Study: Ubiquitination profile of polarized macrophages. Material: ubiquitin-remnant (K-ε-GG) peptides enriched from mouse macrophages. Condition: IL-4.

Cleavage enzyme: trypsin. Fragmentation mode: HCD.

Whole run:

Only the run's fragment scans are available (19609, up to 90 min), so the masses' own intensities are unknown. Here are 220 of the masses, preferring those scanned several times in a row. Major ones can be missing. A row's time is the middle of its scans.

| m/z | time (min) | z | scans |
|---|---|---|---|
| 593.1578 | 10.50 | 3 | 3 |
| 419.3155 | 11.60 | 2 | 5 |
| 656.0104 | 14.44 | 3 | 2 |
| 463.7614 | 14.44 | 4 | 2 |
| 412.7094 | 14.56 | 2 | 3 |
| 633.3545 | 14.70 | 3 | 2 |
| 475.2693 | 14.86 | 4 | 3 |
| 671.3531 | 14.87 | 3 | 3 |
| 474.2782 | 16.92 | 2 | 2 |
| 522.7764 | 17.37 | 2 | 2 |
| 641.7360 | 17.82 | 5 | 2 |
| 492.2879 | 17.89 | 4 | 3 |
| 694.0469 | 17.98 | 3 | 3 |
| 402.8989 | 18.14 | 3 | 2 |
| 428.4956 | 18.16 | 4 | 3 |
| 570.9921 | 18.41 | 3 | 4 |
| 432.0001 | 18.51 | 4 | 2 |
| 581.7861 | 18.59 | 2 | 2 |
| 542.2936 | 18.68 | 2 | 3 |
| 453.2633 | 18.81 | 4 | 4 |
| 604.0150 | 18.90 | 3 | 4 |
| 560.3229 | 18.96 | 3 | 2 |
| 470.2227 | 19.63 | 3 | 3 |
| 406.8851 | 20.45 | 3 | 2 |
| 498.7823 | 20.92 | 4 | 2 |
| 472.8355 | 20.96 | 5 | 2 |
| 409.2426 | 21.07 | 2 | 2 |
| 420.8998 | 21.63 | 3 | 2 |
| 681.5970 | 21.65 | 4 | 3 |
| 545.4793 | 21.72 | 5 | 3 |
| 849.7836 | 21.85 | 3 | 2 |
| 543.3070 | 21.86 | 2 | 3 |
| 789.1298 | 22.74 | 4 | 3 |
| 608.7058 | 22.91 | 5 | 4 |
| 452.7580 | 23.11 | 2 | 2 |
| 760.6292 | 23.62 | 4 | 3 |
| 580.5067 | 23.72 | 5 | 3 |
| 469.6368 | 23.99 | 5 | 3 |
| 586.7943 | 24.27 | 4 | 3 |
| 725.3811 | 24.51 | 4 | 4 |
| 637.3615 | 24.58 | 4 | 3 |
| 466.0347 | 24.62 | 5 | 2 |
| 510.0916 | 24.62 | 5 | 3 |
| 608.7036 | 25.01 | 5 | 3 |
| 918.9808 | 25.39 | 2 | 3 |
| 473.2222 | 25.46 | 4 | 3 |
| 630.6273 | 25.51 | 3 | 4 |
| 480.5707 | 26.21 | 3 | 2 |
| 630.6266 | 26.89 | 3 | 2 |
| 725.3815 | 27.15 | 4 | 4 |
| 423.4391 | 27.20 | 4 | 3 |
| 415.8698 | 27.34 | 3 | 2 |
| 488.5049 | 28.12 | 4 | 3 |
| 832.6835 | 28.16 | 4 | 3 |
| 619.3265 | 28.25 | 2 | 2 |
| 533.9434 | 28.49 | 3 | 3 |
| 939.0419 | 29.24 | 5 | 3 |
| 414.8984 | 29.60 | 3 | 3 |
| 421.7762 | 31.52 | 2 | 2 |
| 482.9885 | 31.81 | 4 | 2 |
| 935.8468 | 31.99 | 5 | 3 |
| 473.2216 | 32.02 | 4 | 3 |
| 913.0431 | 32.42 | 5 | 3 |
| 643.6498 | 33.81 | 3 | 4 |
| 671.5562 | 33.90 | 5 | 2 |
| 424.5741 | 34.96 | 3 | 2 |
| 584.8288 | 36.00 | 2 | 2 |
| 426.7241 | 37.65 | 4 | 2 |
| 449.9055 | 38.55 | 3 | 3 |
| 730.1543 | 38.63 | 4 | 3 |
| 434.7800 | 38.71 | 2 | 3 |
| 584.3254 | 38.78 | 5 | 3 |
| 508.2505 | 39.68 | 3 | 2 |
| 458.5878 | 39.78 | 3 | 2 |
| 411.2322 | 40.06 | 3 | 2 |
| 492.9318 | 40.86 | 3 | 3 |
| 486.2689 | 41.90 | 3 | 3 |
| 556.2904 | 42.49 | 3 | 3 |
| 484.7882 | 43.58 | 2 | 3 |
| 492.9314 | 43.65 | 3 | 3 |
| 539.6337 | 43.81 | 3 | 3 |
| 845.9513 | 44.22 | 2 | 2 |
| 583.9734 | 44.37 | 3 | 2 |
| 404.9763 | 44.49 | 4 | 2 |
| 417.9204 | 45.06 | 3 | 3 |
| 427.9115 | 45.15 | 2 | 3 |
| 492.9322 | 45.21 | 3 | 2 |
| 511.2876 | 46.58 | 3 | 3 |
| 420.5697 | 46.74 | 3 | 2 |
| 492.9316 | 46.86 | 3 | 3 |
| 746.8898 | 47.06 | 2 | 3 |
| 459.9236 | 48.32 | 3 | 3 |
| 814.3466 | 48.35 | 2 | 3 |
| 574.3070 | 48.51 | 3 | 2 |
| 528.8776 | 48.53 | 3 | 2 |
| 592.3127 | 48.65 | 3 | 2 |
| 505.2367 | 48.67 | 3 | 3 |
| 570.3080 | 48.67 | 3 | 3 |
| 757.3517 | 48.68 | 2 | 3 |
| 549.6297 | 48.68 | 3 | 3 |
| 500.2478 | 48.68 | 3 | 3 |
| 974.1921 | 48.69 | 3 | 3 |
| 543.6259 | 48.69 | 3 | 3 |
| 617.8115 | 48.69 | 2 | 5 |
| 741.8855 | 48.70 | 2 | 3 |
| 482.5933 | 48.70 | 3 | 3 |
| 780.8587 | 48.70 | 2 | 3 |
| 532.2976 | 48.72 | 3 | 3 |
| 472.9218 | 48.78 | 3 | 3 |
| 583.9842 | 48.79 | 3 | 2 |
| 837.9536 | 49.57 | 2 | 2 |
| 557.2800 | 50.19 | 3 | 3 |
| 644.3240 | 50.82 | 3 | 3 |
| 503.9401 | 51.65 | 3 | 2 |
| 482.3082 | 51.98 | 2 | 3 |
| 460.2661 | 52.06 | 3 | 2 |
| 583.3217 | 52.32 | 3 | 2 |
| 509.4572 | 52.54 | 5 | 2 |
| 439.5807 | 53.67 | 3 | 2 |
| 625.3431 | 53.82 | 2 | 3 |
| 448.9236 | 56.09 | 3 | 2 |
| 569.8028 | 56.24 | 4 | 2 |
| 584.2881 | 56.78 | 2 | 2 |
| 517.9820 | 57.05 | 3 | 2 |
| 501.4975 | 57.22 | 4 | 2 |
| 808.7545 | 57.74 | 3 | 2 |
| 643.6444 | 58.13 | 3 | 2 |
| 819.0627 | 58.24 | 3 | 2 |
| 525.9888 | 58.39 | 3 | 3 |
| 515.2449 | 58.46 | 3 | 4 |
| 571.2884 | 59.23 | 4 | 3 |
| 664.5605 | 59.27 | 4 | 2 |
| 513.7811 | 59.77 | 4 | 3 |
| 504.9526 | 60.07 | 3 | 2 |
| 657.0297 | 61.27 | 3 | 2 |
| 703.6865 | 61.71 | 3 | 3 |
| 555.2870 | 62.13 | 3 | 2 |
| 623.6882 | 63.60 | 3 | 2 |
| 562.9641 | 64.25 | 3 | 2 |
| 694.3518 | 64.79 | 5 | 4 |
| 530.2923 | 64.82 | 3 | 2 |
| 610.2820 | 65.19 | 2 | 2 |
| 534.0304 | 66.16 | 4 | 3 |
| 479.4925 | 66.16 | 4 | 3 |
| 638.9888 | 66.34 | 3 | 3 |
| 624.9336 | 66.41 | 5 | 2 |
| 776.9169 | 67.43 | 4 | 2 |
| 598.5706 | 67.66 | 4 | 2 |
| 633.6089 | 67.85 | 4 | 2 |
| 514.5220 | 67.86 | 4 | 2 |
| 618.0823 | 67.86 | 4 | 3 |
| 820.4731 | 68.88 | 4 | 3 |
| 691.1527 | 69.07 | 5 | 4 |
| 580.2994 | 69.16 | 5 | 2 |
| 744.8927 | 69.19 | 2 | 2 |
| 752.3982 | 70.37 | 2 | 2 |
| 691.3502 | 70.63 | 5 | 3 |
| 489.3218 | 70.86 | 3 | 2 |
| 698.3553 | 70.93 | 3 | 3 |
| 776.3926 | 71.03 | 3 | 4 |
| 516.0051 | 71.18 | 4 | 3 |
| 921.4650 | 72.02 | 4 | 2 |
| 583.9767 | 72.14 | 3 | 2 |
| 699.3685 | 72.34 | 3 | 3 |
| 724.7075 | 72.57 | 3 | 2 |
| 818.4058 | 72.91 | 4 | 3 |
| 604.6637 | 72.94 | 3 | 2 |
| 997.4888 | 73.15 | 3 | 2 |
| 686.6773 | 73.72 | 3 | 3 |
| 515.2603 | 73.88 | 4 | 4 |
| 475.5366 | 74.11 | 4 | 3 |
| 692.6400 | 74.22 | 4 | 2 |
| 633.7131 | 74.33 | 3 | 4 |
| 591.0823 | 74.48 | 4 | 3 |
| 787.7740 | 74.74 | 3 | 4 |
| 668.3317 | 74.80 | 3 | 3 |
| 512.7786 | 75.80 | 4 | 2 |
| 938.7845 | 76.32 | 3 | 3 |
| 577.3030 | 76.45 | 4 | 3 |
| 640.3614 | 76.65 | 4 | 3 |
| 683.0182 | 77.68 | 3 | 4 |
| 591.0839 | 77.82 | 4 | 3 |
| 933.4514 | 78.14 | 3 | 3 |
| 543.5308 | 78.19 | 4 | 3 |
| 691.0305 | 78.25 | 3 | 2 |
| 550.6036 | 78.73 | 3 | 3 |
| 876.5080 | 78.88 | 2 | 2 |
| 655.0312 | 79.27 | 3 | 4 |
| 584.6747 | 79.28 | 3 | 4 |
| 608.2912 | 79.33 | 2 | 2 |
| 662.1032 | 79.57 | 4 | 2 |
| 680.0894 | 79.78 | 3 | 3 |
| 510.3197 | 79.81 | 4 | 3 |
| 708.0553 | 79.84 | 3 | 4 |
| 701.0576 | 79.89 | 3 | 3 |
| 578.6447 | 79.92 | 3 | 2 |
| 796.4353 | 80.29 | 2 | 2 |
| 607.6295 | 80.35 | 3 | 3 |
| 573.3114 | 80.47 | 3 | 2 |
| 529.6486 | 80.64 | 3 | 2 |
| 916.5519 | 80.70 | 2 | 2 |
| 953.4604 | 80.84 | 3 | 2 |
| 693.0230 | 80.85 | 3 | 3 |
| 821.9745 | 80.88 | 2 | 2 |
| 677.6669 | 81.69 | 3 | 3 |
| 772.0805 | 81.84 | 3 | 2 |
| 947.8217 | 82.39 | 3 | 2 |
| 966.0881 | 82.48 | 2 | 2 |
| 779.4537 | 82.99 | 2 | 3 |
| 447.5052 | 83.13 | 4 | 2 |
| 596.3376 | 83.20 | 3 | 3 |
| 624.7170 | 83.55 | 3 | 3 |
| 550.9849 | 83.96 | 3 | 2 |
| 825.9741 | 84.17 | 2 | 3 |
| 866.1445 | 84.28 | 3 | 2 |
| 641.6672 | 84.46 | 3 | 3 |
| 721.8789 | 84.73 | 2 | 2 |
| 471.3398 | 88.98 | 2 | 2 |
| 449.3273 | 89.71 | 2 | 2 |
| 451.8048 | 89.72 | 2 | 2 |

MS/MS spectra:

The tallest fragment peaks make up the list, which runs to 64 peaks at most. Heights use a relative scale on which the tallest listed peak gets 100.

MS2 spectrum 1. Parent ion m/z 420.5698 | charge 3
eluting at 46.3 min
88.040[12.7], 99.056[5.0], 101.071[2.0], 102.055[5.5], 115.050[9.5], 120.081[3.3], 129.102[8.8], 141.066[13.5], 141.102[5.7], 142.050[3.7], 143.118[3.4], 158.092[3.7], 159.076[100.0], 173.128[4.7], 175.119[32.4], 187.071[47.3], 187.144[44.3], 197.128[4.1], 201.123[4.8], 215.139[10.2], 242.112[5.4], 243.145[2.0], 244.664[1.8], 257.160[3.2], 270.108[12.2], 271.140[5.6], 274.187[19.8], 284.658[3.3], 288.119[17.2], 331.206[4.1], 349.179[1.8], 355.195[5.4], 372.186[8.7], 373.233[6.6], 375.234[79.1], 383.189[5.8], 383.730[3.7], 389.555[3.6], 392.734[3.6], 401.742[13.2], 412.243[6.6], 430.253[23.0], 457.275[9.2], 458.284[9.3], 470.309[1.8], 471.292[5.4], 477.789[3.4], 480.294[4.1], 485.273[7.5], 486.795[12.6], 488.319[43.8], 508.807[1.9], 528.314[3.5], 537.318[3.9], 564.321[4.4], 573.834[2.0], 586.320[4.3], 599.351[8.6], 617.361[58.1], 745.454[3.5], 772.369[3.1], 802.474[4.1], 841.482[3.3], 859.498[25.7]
Peak annotations: a1 88.040; immonium E 102.055; y1-17 158.092; a2 159.076; int TV-28 173.128; y1 175.119; b2 187.071; int TL-28 187.144; int TL-18 197.128; int TV 201.123; int TL 215.139; y4(2+) 244.664; y2-17 257.160; b3-18 270.108; y2 274.187; b3 288.119; int K(gg)E 372.186; y3 375.234; b4-18 383.189; y6(2+) 430.253; int TLK(gg) 457.275; y4-18 470.309; y4-17 471.292; y7-18(2+) 477.789; int LK(gg)E 485.273; y7(2+) 486.795; y4 488.319; y8-18(2+) 528.314; y8(2+) 537.318; y9-17(2+) 564.321; int TLK(gg)E 586.320; y5-18 599.351; y5 617.361; y6-18 841.482; y6 859.498
Best hit: DATLK(gg)ELTVR (prob. 0.99)

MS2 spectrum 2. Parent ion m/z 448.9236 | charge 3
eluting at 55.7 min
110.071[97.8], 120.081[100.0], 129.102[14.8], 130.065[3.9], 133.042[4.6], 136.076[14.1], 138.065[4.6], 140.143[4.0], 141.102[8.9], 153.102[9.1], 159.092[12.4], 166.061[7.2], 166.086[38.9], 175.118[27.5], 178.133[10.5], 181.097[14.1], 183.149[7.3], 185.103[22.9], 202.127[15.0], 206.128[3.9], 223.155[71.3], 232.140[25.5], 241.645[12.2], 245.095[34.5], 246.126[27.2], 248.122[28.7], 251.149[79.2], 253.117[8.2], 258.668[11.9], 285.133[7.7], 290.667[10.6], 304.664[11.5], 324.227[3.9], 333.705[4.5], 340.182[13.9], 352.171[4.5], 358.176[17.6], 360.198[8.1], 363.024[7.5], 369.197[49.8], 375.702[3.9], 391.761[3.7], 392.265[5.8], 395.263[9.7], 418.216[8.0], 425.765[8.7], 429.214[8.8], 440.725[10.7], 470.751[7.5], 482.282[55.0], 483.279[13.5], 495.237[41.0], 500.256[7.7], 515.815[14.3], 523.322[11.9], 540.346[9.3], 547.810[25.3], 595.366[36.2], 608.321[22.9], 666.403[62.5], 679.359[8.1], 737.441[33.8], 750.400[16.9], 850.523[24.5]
Peak annotations: immonium H 110.071; y1 175.118; y3(2+) 185.103; a2 223.155; y2 232.140; y4(2+) 241.645; int PM(ox) 245.095; b4(2+) 248.122; b2 251.149; b5(2+) 304.664; y6(2+) 333.705; b6(2+) 340.182; y3-17 352.171; int LPM(ox) 358.176; y3 369.197; b7(2+) 375.702; y8(2+) 425.765; int PM(ox)IA 429.214; y4 482.282; b4 495.237; int PM(ox)IAA 500.256; y10(2+) 547.810; y5 595.366; b5 608.321; y6 666.403; b6 679.359; y7 737.441; b7 750.400; y8 850.523
Best hit: HLPM(ox)IAALLHGR (prob. 0.99)

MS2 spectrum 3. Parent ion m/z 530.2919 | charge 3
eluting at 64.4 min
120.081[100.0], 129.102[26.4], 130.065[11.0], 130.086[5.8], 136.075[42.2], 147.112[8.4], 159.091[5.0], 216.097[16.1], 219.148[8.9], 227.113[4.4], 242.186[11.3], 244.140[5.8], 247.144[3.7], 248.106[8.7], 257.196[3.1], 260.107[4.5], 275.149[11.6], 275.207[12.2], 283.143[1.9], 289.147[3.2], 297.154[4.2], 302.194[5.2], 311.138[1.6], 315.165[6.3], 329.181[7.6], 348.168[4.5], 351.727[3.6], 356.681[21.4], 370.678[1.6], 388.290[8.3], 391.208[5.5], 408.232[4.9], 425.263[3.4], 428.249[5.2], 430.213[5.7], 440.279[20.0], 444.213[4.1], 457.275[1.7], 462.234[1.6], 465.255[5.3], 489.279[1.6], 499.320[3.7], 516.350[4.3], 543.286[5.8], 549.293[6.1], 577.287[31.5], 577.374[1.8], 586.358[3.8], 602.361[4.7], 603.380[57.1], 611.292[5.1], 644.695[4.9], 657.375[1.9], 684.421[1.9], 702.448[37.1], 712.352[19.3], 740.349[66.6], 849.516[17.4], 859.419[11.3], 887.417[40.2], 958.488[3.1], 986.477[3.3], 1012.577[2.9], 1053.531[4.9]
Peak annotations: immonium F 120.081; y1-18 129.102; y1-17 130.086; immonium Y 136.075; y1 147.112; immonium W 159.091; int SQ 216.097; int FV-28 219.148; b2-17 227.113; int LK 242.186; b2 244.140; int FV 247.144; y2-18 257.196; y2 275.207; int YF-28 283.143; b4(2+) 289.147; int VSQ-18 297.154; y5(2+) 302.194; int YF 311.138; int VSQ 315.165; int SQL 329.181; y6(2+) 351.727; b5(2+) 370.678; y3 388.290; b3 391.208; y7(2+) 425.263; int VSQL 428.249; b6(2+) 444.213; int SQLK 457.275; int FVSQ 462.234; y4-17 499.320; y4 516.350; a4 549.293; b4 577.287; y5-17 586.358; y5 603.380; y6 702.448; a5 712.352; b5 740.349; y7 849.516; a6 859.419; b6 887.417; a7 958.488; b7 986.477; y8 1012.577
Best hit: SRFWYFVSQLKK (prob. 0.99)

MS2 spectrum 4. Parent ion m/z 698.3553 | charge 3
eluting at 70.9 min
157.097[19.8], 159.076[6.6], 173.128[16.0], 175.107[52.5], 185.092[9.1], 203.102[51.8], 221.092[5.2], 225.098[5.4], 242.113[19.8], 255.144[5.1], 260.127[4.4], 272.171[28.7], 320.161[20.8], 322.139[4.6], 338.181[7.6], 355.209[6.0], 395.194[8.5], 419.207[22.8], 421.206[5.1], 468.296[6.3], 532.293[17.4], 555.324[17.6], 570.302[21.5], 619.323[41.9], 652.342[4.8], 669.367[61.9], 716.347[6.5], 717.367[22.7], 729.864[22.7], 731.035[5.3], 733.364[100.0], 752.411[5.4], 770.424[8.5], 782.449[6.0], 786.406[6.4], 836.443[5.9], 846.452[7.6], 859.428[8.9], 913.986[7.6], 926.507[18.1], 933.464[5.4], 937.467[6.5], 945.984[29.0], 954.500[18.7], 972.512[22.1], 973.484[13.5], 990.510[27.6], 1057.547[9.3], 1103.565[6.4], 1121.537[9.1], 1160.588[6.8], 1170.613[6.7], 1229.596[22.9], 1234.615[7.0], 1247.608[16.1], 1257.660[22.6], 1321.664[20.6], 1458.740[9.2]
Peak annotations: int TG 159.076; a2 175.107; b2-18 185.092; b2 203.102; int GY 221.092; int HS 225.098; b3-18 242.113; y2-17 255.144; b3 260.127; y2 272.171; int GYV 320.161; int TGY 322.139; int IHS 338.181; y3-64 355.209; y3 419.207; b8-18(2+) 421.206; y4-64 468.296; y4 532.293; y5-64 555.324; y5 619.323; y6-64 669.367; y6-17 716.347; y13(2+) 729.864; y6 733.364; y7-64 782.449; y14(2+) 786.406; y7 846.452; b8 859.428; y17-64(2+) 913.986; y9-64 926.507; y17-17(2+) 937.467; y17(2+) 945.984; b9-18 954.500; b9 972.512; y9-17 973.484; y9 990.510; y10-64 1057.547; b10 1103.565; y10 1121.537; b11 1160.588; b12-18 1229.596; y11 1234.615; b12 1247.608; y12-64 1257.660; y12 1321.664; y13 1458.740
Best hit: TTGYVIHSLMGSINSIM(ox)PR (prob. 0.99)

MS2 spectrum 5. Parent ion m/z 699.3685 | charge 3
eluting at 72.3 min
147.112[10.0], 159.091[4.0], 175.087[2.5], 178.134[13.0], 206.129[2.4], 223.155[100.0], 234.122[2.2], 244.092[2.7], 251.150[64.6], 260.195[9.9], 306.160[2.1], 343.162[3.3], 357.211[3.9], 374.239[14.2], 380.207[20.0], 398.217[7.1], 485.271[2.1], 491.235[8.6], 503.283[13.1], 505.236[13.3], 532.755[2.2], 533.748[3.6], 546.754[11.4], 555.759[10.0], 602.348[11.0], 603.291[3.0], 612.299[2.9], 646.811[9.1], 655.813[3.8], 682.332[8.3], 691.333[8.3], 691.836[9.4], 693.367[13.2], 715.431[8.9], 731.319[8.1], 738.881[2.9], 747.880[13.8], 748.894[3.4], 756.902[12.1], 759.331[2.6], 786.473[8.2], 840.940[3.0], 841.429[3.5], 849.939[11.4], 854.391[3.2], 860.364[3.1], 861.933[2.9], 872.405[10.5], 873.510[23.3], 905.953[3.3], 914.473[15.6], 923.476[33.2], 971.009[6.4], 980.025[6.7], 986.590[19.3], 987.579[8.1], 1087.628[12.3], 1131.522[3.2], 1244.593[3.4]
Peak annotations: y1 147.112; immonium W 159.091; a2 223.155; int EN 244.092; b2 251.150; y2 260.195; int VEN 343.162; y3-17 357.211; y3 374.239; b3-18 380.207; b3 398.217; y4-18 485.271; y4 503.283; b9(2+) 505.236; b10-18(2+) 546.754; b10(2+) 555.759; y5 602.348; b11-18(2+) 603.291; b11(2+) 612.299; b12-18(2+) 646.811; b12(2+) 655.813; b13-18(2+) 682.332; b13(2+) 691.333; b13(2+)+i 691.836; parent-18(3+) 693.367; y6 715.431; b14-18(2+) 738.881; b14(2+) 747.880; y15(2+) 756.902; y7 786.473; y16-18(2+) 840.940; y16-17(2+) 841.429; y16(2+) 849.939; b8-18 854.391; b16(2+) 861.933; b8 872.405; y8 873.510; y17-18(2+) 914.473; y17(2+) 923.476; y18-18(2+) 971.009; y18(2+) 980.025; y9 986.590; y10 1087.628
Best hit: HIFWGSGSHTLSALVENLK (prob. 0.99)

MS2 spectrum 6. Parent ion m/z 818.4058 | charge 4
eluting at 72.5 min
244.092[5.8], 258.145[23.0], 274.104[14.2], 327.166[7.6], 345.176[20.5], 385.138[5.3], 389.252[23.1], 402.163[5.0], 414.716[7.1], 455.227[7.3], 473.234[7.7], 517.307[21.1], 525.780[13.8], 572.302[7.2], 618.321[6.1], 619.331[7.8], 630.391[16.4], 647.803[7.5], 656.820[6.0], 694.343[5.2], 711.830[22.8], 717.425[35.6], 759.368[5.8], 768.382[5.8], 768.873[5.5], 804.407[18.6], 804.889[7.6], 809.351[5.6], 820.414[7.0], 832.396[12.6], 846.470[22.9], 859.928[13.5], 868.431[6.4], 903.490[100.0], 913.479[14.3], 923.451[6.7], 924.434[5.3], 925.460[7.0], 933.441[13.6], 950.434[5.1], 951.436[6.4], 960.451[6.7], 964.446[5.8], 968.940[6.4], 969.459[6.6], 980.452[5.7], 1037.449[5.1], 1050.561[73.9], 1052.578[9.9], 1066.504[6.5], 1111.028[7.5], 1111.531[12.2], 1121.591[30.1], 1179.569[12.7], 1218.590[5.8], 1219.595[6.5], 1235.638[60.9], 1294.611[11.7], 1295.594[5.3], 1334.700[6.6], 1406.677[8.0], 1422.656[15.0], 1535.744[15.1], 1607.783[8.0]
Peak annotations: int DQ 244.092; b3 258.145; int SDA 274.104; b4-18 327.166; b4 345.176; y2 389.252; int QSDA 402.163; b5-18 455.227; b5 473.234; y3 517.307; y8(2+) 525.780; b6 572.302; y10(2+) 618.321; y4 630.391; b12(2+) 647.803; b13(2+) 711.830; y5 717.425; b14-18(2+) 759.368; b14(2+) 768.382; y14(2+) 804.407; b15(2+) 832.396; y6 846.470; y15-17(2+) 859.928; y15(2+) 868.431; y7 903.490; b17-18(2+) 924.434; b17(2+) 933.441; b18-17(2+) 960.451; b18(2+) 968.940; y8 1050.561; b10 1066.504; b21(2+) 1111.028; b21(2+)+i 1111.531; y9 1121.591; b11 1179.569; y10-17 1218.590; y10-17+i 1219.595; y10 1235.638; b12 1294.611; y11 1334.700; b13 1422.656; b14 1535.744; y14 1607.783
Best hit: SGLSQVNQHDIDQLQSDAVNAFGESLQK(gg)K (prob. 0.99)

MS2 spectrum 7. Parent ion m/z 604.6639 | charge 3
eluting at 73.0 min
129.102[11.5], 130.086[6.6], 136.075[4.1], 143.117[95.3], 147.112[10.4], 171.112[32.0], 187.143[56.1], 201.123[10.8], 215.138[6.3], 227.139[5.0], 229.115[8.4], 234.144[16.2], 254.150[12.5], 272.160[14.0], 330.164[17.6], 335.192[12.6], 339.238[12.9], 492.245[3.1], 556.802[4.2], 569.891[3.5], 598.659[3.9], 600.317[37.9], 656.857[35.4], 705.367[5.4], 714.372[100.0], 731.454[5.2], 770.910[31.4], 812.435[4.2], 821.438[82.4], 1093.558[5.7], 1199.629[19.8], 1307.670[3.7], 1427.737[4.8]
Peak annotations: y1-18 129.102; y1-17 130.086; immonium Y 136.075; a2 143.117; y1 147.112; b2 171.112; int TL-28 187.143; int VT 201.123; int TL 215.138; int LD 229.115; b3-18 254.150; b3 272.160; int TLD 330.164; parent-18(3+) 598.659; y9(2+) 656.857; y10-18(2+) 705.367; y10(2+) 714.372; y11(2+) 770.910; y12-18(2+) 812.435; y12(2+) 821.438; y10 1427.737
Best hit: AVTLDK(gg)DAYYRRVK (prob. 0.90)

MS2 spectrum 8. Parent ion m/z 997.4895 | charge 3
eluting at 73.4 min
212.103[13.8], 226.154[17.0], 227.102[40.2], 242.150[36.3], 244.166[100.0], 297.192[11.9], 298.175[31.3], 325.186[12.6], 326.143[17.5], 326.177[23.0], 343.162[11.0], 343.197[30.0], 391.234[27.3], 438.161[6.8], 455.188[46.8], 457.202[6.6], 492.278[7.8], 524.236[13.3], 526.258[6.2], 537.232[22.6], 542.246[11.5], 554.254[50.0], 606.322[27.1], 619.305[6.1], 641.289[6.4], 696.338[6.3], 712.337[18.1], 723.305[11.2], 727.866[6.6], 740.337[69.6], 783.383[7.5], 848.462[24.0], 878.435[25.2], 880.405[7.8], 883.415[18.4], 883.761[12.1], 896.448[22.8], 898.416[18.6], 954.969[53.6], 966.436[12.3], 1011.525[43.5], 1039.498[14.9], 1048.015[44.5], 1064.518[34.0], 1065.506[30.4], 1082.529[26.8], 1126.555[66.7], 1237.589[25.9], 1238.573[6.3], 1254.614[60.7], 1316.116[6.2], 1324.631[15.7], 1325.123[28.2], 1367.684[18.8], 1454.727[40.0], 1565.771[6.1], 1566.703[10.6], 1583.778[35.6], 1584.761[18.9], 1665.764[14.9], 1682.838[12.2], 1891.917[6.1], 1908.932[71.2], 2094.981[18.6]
Peak annotations: int PN 212.103; y2-18 226.154; int PE 227.102; b3 242.150; y2 244.166; b4-18 325.186; int PNN 326.143; int NEV 343.162; b4 343.197; y3 391.234; int PNNE 455.188; int NNEV 457.202; y4 492.278; int PEVES 542.246; int PNNEV 554.254; y5 606.322; y11(2+) 727.866; int PNNEVW 740.337; y12-18(2+) 783.383; y6 848.462; b9-18 878.435; b9 896.448; y15(2+) 954.969; y7 1011.525; y16-17(2+) 1039.498; y16(2+) 1048.015; b10-18 1064.518; b10-17 1065.506; b10 1082.529; y8 1126.555; y9-17 1237.589; y9 1254.614; y21-17(2+) 1316.116; y21(2+) 1324.631; y21(2+)+i 1325.123; y10 1367.684; y11 1454.727; y12-18 1565.771; y12 1583.778; y13 1682.838; y15-17 1891.917; y15 1908.932
Best hit: ALGTPNNEVWPEVESLQDYK(gg)NTFPK (prob. 0.99)

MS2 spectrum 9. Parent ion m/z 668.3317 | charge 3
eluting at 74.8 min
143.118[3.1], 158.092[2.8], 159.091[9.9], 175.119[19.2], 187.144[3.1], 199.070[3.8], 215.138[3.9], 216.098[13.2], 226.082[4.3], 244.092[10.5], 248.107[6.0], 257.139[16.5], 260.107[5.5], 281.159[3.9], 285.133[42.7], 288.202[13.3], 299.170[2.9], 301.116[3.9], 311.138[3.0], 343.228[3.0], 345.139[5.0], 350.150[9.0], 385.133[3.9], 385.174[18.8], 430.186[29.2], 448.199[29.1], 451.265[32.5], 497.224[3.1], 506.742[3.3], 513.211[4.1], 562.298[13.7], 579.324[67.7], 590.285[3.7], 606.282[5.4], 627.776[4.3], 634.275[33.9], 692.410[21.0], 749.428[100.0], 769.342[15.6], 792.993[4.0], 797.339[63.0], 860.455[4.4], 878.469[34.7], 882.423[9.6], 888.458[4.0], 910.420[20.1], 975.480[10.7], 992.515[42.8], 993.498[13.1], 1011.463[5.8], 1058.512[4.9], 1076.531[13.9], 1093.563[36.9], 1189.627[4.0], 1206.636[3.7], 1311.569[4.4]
Peak annotations: y1-17 158.092; immonium W 159.091; y1 175.119; int LT-28 187.144; int LT 215.138; int TN 216.098; int NE-18 226.082; int NE 244.092; a2 257.139; b2 285.133; y2 288.202; int GIQ 299.170; int FY 311.138; int TNE 345.139; int YW 350.150; b3-18 430.186; b3 448.199; y3 451.265; int YWY 513.211; y4-17 562.298; y4 579.324; a4 606.282; b9(2+) 627.776; b4 634.275; y5 692.410; y6 749.428; a5 769.342; b5 797.339; y7-18 860.455; y7 878.469; a6 882.423; b6 910.420; y8-17 975.480; y8 992.515; b7 1011.463; y9-17 1076.531; y9 1093.563; y10-17 1189.627; y10 1206.636; b10 1311.569
Best hit: HFYWYLTNEGIQYLR (prob. 0.99)

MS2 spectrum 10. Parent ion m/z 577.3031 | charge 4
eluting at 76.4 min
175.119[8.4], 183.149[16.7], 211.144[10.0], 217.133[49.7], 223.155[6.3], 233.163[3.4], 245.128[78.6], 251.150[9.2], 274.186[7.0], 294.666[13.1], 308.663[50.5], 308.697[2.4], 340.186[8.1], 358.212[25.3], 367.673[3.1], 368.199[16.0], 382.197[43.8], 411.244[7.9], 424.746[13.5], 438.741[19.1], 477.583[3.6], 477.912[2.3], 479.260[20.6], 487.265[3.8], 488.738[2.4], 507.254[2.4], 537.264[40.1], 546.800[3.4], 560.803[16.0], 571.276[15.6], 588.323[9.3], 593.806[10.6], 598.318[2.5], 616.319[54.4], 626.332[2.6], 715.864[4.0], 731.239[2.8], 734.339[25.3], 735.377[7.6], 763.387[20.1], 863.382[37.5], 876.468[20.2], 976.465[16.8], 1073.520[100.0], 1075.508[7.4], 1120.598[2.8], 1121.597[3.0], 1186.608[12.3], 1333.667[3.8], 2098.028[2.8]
Peak annotations: y1 175.119; int IP-28 183.149; int IP 211.144; int PF-28 217.133; a2 223.155; int PF 245.128; b2 251.150; y2 274.186; b5(2+) 308.663; int PLE 340.186; int FIP 358.212; y5(2+) 367.673; b6(2+) 382.197; y3 411.244; b7(2+) 438.741; y11(3+) 477.583; b4 479.260; b8(2+) 487.265; y7(2+) 488.738; y8(2+) 537.264; b9(2+) 560.803; y4 571.276; a5 588.323; y9(2+) 593.806; b5 616.319; y11(2+) 715.864; y5 734.339; b6 763.387; y6 863.382; b7 876.468; y7 976.465; y8 1073.520; b9 1120.598; b9+i 1121.597; y9 1186.608; y10 1333.667
Best hit: HLIDHFIPFLPLEYC(cam)HVR (prob. 0.99)

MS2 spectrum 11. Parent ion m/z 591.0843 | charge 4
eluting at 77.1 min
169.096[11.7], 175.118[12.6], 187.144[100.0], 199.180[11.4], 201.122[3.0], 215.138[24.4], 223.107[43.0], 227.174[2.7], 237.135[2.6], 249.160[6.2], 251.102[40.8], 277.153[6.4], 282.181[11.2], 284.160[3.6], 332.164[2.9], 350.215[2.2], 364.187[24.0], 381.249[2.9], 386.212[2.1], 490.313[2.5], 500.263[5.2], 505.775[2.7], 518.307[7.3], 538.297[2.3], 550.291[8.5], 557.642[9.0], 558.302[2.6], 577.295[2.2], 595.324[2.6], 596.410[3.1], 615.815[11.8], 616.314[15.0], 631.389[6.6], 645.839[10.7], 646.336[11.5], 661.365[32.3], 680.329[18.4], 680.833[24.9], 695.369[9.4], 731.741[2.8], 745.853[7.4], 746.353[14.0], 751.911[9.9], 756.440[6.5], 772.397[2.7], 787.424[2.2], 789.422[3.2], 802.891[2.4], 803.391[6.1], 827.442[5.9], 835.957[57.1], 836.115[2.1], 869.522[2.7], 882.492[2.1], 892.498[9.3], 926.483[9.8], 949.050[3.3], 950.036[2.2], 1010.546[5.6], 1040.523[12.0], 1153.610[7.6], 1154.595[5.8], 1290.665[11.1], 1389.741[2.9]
Peak annotations: int PA 169.096; y1 175.118; a2 187.144; int LL-28 199.180; int LS 201.122; b2 215.138; int SY-28 223.107; int LL 227.174; int VH 237.135; int YL-28 249.160; int SY 251.102; int YL 277.153; int LPA 282.181; b3-18 284.160; int IVH 350.215; int LSY 364.187; int PAIV 381.249; y6-18(2+) 386.212; int PAIVH 518.307; y14(3+) 557.642; int PAIVHI 631.389; y10(2+) 645.839; y10(2+)+i 646.336; y5 661.365; y11(2+) 695.369; y12(2+) 751.911; y6-17 772.397; y13(2+) 787.424; y6 789.422; y14-17(2+) 827.442; y14(2+) 835.957; y15(2+) 892.498; y7 926.483; y16(2+) 949.050; y8 1040.523; y9 1153.610; y10 1290.665; y11 1389.741
Best hit: TLSYLLPAIVHINHQPFLER (prob. 0.99)

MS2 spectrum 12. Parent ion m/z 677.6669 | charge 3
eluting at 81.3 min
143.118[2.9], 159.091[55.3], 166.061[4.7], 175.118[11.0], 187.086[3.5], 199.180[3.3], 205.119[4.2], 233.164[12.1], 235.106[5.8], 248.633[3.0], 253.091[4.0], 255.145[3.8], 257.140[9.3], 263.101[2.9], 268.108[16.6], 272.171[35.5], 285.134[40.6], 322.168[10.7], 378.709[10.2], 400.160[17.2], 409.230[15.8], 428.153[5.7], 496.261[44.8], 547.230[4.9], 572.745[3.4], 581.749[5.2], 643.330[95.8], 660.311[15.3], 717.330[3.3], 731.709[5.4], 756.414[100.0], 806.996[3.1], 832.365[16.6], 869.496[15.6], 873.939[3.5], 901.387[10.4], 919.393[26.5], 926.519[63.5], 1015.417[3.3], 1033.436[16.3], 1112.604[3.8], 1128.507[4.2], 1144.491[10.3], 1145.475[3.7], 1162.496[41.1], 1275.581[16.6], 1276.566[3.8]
Peak annotations: immonium W 159.091; y1 175.118; y3(2+) 205.119; int FS 235.106; y4(2+) 248.633; int HD 253.091; y2-17 255.145; a2 257.140; int DF 263.101; y2 272.171; b2 285.134; y5(2+) 322.168; y6(2+) 378.709; b3 400.160; y3 409.230; y4 496.261; b4 547.230; b10-18(2+) 572.745; b10(2+) 581.749; y5 643.330; b5 660.311; b6 717.330; y6 756.414; b7 832.365; y7 869.496; y15(2+) 873.939; b8-18 901.387; b8 919.393; y8 926.519; y9 1112.604; b10-18 1144.491; b10 1162.496; b11 1275.581
Best hit: FHDFLGDSWGILFSHPR (prob. 0.99)

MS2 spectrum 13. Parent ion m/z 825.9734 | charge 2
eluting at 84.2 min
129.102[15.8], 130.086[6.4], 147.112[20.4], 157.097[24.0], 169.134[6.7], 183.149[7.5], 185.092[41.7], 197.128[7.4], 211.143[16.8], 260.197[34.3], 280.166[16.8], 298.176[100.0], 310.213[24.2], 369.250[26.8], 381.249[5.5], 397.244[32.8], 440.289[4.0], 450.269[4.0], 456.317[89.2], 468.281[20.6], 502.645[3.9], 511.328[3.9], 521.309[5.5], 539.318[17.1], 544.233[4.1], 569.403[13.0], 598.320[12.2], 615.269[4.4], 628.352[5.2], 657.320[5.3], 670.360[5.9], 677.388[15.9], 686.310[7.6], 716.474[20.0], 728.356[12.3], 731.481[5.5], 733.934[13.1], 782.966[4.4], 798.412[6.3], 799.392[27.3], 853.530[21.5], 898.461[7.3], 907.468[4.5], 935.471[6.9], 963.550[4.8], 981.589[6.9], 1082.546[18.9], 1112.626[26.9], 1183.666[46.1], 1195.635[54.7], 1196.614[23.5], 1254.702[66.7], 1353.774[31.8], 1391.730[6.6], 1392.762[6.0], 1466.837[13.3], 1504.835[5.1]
Peak annotations: y1-18 129.102; y1-17 130.086; y1 147.112; a2 157.097; int PV-28 169.134; int PL-28 183.149; b2 185.092; int PV 197.128; int PL 211.143; y2 260.197; b3-18 280.166; b3 298.176; int PLV 310.213; a4 369.250; int PLVA 381.249; b4 397.244; a5 440.289; b5-18 450.269; y4 456.317; b5 468.281; a6 511.328; b6-18 521.309; b6 539.318; int MQHF 544.233; y5 569.403; b11(2+) 598.320; b7 670.360; y12(2+) 677.388; y6 716.474; y13(2+) 733.934; b8 798.412; y7 853.530; b9 935.471; y8 981.589; b10 1082.546; y9 1112.626; y10 1183.666; b11 1195.635; y11 1254.702; y12 1353.774; b14 1504.835
Best hit: SPLVAAMQHFLPVLK (prob. 0.99)

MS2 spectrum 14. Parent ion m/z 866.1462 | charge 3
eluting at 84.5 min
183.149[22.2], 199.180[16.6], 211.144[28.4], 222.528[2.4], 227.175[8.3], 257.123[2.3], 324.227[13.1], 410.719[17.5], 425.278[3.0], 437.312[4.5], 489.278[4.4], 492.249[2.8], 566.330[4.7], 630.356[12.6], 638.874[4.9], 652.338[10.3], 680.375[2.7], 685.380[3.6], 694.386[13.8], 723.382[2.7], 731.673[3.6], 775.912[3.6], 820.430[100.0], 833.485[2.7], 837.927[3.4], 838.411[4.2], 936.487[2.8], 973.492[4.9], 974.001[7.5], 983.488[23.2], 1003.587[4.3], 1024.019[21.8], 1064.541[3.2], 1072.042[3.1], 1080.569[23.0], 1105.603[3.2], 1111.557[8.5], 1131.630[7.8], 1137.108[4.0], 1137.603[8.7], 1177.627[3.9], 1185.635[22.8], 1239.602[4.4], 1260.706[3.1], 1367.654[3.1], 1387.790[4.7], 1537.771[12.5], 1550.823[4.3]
Peak annotations: int LP-28 183.149; a2 199.180; int LP 211.144; b2 227.175; int QQ 257.123; b3 324.227; y8(2+) 410.719; int PLLT 425.278; b4 437.312; y5 489.278; y9(2+) 492.249; y6 652.338; y7 723.382; y8 820.430; y15(2+) 837.927; y18(2+) 973.492; y18(2+)+i 974.001; y9 983.488; y19(2+) 1024.019; y20-17(2+) 1072.042; y20(2+) 1080.569; y10 1111.557; y21(2+) 1137.108; y21(2+)+i 1137.603; y22(2+) 1185.635; y11 1239.602; y12 1367.654; y14 1537.771
Best hit: LLPLLTSALHGLQQQYPAYSGVAR (prob. 0.99)

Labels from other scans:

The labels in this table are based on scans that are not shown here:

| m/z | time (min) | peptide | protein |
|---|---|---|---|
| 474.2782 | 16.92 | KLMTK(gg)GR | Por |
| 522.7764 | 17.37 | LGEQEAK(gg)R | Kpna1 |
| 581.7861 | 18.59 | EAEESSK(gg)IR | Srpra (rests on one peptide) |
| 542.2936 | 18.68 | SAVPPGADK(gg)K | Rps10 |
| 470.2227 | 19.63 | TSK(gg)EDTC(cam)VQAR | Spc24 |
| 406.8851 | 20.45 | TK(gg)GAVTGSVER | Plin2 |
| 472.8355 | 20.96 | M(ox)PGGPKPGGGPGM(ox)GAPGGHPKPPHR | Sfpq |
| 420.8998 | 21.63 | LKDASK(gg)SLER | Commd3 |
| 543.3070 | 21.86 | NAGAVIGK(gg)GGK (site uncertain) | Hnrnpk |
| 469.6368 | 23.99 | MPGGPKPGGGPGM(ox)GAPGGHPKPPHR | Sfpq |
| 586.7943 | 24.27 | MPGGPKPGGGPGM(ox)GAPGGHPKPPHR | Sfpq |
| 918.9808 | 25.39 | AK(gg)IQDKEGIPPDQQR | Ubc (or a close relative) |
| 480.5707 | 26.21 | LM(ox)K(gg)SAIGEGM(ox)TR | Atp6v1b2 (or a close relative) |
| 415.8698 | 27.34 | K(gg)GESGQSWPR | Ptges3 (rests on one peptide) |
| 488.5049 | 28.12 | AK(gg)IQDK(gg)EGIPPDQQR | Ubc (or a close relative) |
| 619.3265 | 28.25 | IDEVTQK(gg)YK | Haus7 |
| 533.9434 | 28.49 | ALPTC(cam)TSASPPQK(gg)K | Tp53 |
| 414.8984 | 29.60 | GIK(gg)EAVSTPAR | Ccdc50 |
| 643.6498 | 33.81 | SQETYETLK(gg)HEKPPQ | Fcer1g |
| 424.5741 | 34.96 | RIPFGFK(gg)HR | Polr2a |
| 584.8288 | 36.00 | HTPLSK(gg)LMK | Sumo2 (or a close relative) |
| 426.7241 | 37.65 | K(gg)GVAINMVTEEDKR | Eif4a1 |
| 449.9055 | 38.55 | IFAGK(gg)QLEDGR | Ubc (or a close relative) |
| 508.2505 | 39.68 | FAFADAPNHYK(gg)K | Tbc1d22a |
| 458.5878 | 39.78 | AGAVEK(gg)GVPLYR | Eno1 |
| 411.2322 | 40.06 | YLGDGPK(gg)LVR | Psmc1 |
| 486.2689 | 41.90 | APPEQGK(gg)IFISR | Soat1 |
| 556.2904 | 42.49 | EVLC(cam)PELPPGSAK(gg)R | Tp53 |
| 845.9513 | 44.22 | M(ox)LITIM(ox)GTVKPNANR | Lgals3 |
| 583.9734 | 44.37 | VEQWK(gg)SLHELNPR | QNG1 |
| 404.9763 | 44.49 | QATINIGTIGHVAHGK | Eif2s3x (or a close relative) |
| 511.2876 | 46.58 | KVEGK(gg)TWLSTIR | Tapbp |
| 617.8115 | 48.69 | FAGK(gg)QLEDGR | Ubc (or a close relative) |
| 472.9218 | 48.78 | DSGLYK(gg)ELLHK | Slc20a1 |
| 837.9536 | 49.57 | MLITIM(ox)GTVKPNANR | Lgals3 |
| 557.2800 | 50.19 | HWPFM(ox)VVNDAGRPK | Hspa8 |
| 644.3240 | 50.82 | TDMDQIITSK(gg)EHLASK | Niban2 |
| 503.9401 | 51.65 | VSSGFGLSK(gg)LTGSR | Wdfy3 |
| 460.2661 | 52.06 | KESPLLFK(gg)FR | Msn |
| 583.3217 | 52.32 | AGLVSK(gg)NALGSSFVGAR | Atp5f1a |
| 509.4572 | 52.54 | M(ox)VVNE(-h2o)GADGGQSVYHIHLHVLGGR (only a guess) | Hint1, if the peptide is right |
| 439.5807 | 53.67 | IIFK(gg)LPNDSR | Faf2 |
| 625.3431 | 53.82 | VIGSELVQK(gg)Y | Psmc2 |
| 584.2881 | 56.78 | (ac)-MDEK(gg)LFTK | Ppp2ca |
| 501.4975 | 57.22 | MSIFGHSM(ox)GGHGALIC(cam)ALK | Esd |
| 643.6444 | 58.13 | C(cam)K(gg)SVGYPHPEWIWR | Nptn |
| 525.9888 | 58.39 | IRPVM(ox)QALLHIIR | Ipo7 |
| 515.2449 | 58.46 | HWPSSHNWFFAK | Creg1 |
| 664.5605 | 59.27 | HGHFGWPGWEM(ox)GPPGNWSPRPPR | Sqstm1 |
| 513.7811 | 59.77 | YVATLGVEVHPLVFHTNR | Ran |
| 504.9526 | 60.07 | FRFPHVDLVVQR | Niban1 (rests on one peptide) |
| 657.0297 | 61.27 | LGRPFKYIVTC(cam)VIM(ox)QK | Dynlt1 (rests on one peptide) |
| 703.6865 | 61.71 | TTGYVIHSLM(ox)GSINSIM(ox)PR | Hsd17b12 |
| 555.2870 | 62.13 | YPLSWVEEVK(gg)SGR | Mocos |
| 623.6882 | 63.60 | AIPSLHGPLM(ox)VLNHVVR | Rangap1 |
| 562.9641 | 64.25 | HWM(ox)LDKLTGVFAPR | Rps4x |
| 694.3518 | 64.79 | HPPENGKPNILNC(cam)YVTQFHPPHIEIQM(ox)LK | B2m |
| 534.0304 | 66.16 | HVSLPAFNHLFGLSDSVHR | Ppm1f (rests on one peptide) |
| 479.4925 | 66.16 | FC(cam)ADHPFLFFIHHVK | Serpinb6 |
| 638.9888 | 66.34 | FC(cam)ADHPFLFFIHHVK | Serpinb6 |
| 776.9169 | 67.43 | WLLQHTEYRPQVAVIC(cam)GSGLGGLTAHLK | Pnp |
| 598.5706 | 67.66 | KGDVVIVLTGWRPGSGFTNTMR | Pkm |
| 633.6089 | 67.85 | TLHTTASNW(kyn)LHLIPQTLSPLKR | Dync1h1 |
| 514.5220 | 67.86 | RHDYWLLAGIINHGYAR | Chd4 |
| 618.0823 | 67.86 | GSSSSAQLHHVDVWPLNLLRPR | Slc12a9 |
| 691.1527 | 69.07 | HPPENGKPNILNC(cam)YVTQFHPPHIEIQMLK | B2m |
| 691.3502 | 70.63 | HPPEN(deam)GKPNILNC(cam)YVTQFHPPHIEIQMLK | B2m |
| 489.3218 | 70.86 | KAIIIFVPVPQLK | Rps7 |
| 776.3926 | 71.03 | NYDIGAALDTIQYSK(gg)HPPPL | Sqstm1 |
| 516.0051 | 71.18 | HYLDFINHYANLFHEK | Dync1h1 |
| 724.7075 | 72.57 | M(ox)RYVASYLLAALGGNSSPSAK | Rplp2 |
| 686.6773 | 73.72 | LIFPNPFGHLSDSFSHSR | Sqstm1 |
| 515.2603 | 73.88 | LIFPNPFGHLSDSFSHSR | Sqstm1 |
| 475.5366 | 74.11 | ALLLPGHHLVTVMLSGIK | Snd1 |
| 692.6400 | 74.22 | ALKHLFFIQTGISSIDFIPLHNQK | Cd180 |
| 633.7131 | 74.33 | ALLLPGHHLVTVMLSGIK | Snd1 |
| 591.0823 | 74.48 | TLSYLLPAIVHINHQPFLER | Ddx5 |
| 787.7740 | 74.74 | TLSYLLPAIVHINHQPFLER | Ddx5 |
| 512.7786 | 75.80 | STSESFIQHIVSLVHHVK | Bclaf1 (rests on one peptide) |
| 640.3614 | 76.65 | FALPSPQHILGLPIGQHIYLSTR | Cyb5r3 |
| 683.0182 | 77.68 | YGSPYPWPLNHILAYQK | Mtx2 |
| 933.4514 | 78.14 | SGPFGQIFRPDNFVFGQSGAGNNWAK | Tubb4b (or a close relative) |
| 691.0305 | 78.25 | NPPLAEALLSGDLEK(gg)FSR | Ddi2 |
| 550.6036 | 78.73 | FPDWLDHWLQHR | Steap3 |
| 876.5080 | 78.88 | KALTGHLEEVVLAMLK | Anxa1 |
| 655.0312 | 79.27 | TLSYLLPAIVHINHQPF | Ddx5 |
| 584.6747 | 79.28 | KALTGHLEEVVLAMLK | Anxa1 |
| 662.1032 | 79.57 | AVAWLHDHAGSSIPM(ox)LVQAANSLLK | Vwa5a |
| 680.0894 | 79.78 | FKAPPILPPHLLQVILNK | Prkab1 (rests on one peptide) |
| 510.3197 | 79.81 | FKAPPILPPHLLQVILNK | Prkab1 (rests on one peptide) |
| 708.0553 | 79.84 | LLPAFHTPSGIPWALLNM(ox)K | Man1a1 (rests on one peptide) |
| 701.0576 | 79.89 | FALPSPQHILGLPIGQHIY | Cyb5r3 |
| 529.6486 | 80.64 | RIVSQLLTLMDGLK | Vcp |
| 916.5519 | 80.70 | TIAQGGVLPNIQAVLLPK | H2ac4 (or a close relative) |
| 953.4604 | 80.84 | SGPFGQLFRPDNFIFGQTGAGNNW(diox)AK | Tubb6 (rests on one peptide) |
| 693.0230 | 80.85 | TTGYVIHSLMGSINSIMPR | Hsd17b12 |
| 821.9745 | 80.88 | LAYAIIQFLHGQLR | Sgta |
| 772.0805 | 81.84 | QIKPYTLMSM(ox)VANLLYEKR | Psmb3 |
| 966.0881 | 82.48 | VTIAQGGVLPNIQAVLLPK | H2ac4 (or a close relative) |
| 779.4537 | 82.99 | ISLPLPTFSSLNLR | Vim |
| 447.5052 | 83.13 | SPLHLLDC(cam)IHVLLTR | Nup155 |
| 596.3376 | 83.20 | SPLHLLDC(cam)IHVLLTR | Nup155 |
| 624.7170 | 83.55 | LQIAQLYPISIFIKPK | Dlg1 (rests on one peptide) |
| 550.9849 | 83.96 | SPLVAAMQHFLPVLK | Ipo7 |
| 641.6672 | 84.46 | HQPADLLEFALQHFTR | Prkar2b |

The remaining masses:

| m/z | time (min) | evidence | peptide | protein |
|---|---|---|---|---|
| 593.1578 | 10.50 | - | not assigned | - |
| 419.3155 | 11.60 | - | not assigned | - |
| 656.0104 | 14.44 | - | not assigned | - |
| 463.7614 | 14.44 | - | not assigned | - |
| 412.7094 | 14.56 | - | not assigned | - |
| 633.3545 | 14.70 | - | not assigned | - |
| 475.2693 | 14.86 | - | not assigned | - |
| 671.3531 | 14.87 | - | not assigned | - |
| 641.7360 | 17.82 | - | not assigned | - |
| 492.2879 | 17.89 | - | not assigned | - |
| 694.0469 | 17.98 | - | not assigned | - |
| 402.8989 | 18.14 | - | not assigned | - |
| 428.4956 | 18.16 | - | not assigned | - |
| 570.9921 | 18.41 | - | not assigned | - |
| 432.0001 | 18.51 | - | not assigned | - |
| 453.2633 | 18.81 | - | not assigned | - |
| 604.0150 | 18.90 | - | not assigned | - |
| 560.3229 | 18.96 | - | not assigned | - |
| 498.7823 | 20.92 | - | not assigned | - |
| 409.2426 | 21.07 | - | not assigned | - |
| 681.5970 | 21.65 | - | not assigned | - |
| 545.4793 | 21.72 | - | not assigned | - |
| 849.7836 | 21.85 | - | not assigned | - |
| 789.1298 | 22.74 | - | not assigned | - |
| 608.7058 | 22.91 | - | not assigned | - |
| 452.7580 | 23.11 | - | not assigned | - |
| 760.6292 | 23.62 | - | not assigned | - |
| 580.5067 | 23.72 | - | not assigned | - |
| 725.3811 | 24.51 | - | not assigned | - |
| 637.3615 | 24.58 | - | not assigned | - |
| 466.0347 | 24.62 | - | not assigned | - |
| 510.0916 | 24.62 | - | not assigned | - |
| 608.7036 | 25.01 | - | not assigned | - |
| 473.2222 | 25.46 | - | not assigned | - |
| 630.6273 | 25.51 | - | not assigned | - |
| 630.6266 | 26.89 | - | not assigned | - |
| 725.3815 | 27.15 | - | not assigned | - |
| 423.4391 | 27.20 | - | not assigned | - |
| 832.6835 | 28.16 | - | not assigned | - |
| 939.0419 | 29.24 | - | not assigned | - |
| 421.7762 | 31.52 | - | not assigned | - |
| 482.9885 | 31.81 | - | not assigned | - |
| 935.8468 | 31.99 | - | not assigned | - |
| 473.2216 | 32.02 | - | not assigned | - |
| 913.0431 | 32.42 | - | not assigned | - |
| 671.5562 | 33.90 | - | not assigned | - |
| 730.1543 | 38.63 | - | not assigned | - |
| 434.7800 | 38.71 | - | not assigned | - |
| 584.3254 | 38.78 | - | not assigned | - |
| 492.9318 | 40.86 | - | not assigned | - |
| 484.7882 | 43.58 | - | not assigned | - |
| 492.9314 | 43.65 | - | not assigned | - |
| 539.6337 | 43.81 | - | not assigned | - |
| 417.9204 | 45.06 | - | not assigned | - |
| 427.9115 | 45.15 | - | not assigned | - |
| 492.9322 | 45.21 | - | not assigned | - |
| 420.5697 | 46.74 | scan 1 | DATLK(gg)ELTVR | Snx20 |
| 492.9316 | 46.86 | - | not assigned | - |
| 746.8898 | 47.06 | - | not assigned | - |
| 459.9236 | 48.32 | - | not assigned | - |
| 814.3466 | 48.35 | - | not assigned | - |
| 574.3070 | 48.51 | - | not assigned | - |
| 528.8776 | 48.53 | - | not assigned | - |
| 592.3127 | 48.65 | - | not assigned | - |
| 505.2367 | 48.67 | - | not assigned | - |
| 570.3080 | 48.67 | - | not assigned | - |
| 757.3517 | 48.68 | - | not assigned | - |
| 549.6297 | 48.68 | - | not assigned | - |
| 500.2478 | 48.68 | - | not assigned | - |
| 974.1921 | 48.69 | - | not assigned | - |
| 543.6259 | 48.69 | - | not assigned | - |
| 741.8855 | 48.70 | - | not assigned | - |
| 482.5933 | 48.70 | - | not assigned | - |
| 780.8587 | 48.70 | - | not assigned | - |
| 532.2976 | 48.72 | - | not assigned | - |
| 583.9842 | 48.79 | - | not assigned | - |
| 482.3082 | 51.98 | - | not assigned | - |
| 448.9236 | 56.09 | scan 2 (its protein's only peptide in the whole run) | HLPM(ox)IAALLHGR | Ints1 (rests on one peptide) |
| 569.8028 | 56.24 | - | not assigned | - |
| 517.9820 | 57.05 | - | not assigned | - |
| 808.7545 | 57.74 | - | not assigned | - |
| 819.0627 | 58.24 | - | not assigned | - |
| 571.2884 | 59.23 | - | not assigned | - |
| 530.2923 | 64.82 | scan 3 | SRFWYFVSQLKK | Rpl18a |
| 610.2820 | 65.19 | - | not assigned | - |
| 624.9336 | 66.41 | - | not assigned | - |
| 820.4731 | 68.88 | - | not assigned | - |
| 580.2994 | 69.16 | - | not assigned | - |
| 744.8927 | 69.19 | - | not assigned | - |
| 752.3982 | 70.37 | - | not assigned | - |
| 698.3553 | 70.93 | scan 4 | TTGYVIHSLMGSINSIM(ox)PR | Hsd17b12 |
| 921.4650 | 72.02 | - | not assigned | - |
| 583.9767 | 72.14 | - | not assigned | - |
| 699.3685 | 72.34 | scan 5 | HIFWGSGSHTLSALVENLK | Tfrc |
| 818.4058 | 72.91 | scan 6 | SGLSQVNQHDIDQLQSDAVNAFGESLQK(gg)K | Nup205 |
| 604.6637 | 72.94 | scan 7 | AVTLDK(gg)DAYYRRVK | Supt16h |
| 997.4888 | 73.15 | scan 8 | ALGTPNNEVWPEVESLQDYK(gg)NTFPK | Cdk1 |
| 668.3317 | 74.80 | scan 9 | HFYWYLTNEGIQYLR | Rps10 |
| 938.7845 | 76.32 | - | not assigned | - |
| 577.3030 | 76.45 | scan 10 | HLIDHFIPFLPLEYC(cam)HVR | Tor3a |
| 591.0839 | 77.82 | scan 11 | TLSYLLPAIVHINHQPFLER | Ddx5 |
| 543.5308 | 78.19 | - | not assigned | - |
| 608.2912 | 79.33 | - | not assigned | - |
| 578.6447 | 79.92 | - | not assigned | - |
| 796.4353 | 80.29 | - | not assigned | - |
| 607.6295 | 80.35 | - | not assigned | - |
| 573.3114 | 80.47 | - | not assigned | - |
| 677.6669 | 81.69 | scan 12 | FHDFLGDSWGILFSHPR | Prdx6 |
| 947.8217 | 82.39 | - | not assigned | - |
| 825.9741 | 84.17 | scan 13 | SPLVAAMQHFLPVLK | Ipo7 |
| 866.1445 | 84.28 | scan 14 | LLPLLTSALHGLQQQYPAYSGVAR | Nol6 |
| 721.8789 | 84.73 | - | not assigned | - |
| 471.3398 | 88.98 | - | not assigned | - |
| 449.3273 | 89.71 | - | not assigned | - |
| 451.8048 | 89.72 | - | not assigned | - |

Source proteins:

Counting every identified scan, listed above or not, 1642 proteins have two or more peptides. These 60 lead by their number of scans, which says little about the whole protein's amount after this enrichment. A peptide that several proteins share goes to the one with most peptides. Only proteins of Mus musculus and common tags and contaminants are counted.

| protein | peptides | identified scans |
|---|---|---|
| Polyubiquitin-C (Ubc, P0CG50) | 32 | 286 |
| E3 ubiquitin-protein ligase RNF213 (Rnf213, E9Q555) | 95 | 133 |
| Pyruvate kinase PKM (Pkm, P52480) | 36 | 74 |
| Actin, cytoplasmic 1 (Actb, P60710) | 31 | 68 |
| Sorting nexin-2 (Snx2, Q9CWK8) | 32 | 58 |
| Cytoplasmic dynein 1 heavy chain 1 (Dync1h1, Q9JHU4) | 30 | 57 |
| Prolow-density lipoprotein receptor-related protein 1 (Lrp1, Q91ZX7) | 38 | 56 |
| Tubulin beta-4B chain (Tubb4b, P68372) (or a close relative) | 25 | 52 |
| Elongation factor 1-alpha 1 (Eef1a1, P10126) | 19 | 50 |
| V-type proton ATPase catalytic subunit A (Atp6v1a, P50516) | 25 | 47 |
| Proto-oncogene vav (Vav1, P27870) | 29 | 45 |
| Coagulation factor XIII A chain (F13a1, Q8BH61) | 26 | 44 |
| Eukaryotic initiation factor 4A-I (Eif4a1, P60843) | 21 | 44 |
| Heat shock cognate 71 kDa protein (Hspa8, P63017) | 29 | 43 |
| Transitional endoplasmic reticulum ATPase (Vcp, Q01853) | 26 | 41 |
| Nck-associated protein 1-like (Nckap1l, Q8K1X4) | 19 | 41 |
| Cathepsin D (Ctsd, P18242) | 26 | 40 |
| Macrophage mannose receptor 1 (Mrc1, Q61830) | 30 | 39 |
| Cyclin-dependent kinase 1 (Cdk1, P11440) | 23 | 36 |
| Probable ATP-dependent RNA helicase DDX5 (Ddx5, Q61656) | 15 | 36 |
| Myosin-9 (Myh9, Q8VDD5) | 15 | 36 |
| Sequestosome-1 (Sqstm1, Q64337) | 14 | 36 |
| C3H1-type domain-containing protein (Zc3h7a, Q3UBH9) | 29 | 35 |
| Serine/threonine-protein kinase PLK2 (Plk2, P53351) | 26 | 35 |
| Fructose-bisphosphate aldolase A (Aldoa, P05064) | 23 | 35 |
| Galectin-3 (Lgals3, P16110) | 9 | 35 |
| Calreticulin (Calr, P14211) | 21 | 32 |
| ATP synthase F(1) complex subunit alpha, mitochondrial (Atp5f1a, Q03265) | 20 | 31 |
| Interferon-induced very large GTPase 1 (Gvin1, Q80SU7) | 26 | 30 |
| Stabilin-1 (Stab1, Q8R4Y4) | 24 | 30 |
| Moesin (Msn, P26041) | 18 | 30 |
| Perilipin-2 (Plin2, P43883) | 15 | 30 |
| DNA-directed RNA polymerase II subunit RPB1 (Polr2a, P08775) | 25 | 29 |
| Tubulin alpha-1A chain (Tuba1a, P68369) (or a close relative) | 22 | 29 |
| Neutrophil cytosol factor 2 (Ncf2, O70145) | 19 | 29 |
| Pre-mRNA-processing-splicing factor 8 (Prpf8, Q99PV0) | 22 | 28 |
| Ras GTPase-activating protein 3 (Rasa3, Q60790) | 20 | 28 |
| Ribosomal protein S6 kinase alpha-1 (Rps6ka1, P18653) | 22 | 27 |
| Ribonuclease inhibitor (Rnh1, Q91VI7) | 18 | 27 |
| Cathepsin B (Ctsb, P10605) | 20 | 26 |
| Disintegrin and metalloproteinase domain-containing protein 8 (Adam8, Q05910) | 17 | 26 |
| Actin-related protein 2/3 complex subunit 1B (Arpc1b, Q9WV32) | 16 | 26 |
| Catenin delta-1 (Ctnnd1, P30999) | 21 | 25 |
| Alpha-enolase (Eno1, P17182) | 20 | 25 |
| Signal transducer and activator of transcription 1 (Stat1, P42225) | 19 | 25 |
| 55 kDa erythrocyte membrane protein (Mpp1, P70290) | 17 | 25 |
| Transmembrane glycoprotein NMB (Gpnmb, Q99P91) | 17 | 25 |
| Glyceraldehyde-3-phosphate dehydrogenase (Gapdh, P16858) | 15 | 25 |
| Stearoyl-CoA desaturase 2 (Scd2, P13011) | 13 | 25 |
| Staphylococcal nuclease domain-containing protein 1 (Snd1, Q78PY7) | 12 | 25 |
| Small ribosomal subunit protein eS4 (Rps4x, P62702) | 7 | 25 |
| Transketolase (Tkt, P40142) | 21 | 24 |
| Rab3 GTPase-activating protein non-catalytic subunit (Rab3gap2, Q8BMG7) | 21 | 24 |
| Maestro heat-like repeat-containing protein family member 1 (Mroh1, E0CZ22) | 20 | 24 |
| Fatty acid synthase (Fasn, P19096) | 19 | 24 |
| Sarcoplasmic/endoplasmic reticulum calcium ATPase 2 (Atp2a2, O55143) | 18 | 24 |
| Hexokinase-3 (Hk3, Q3TRM8) | 17 | 24 |
| Endoplasmin (Hsp90b1, P08113) | 17 | 24 |
| Platelet glycoprotein 4 (Cd36, Q08857) | 16 | 24 |
| Actin-related protein 2 (Actr2, P61161) | 16 | 24 |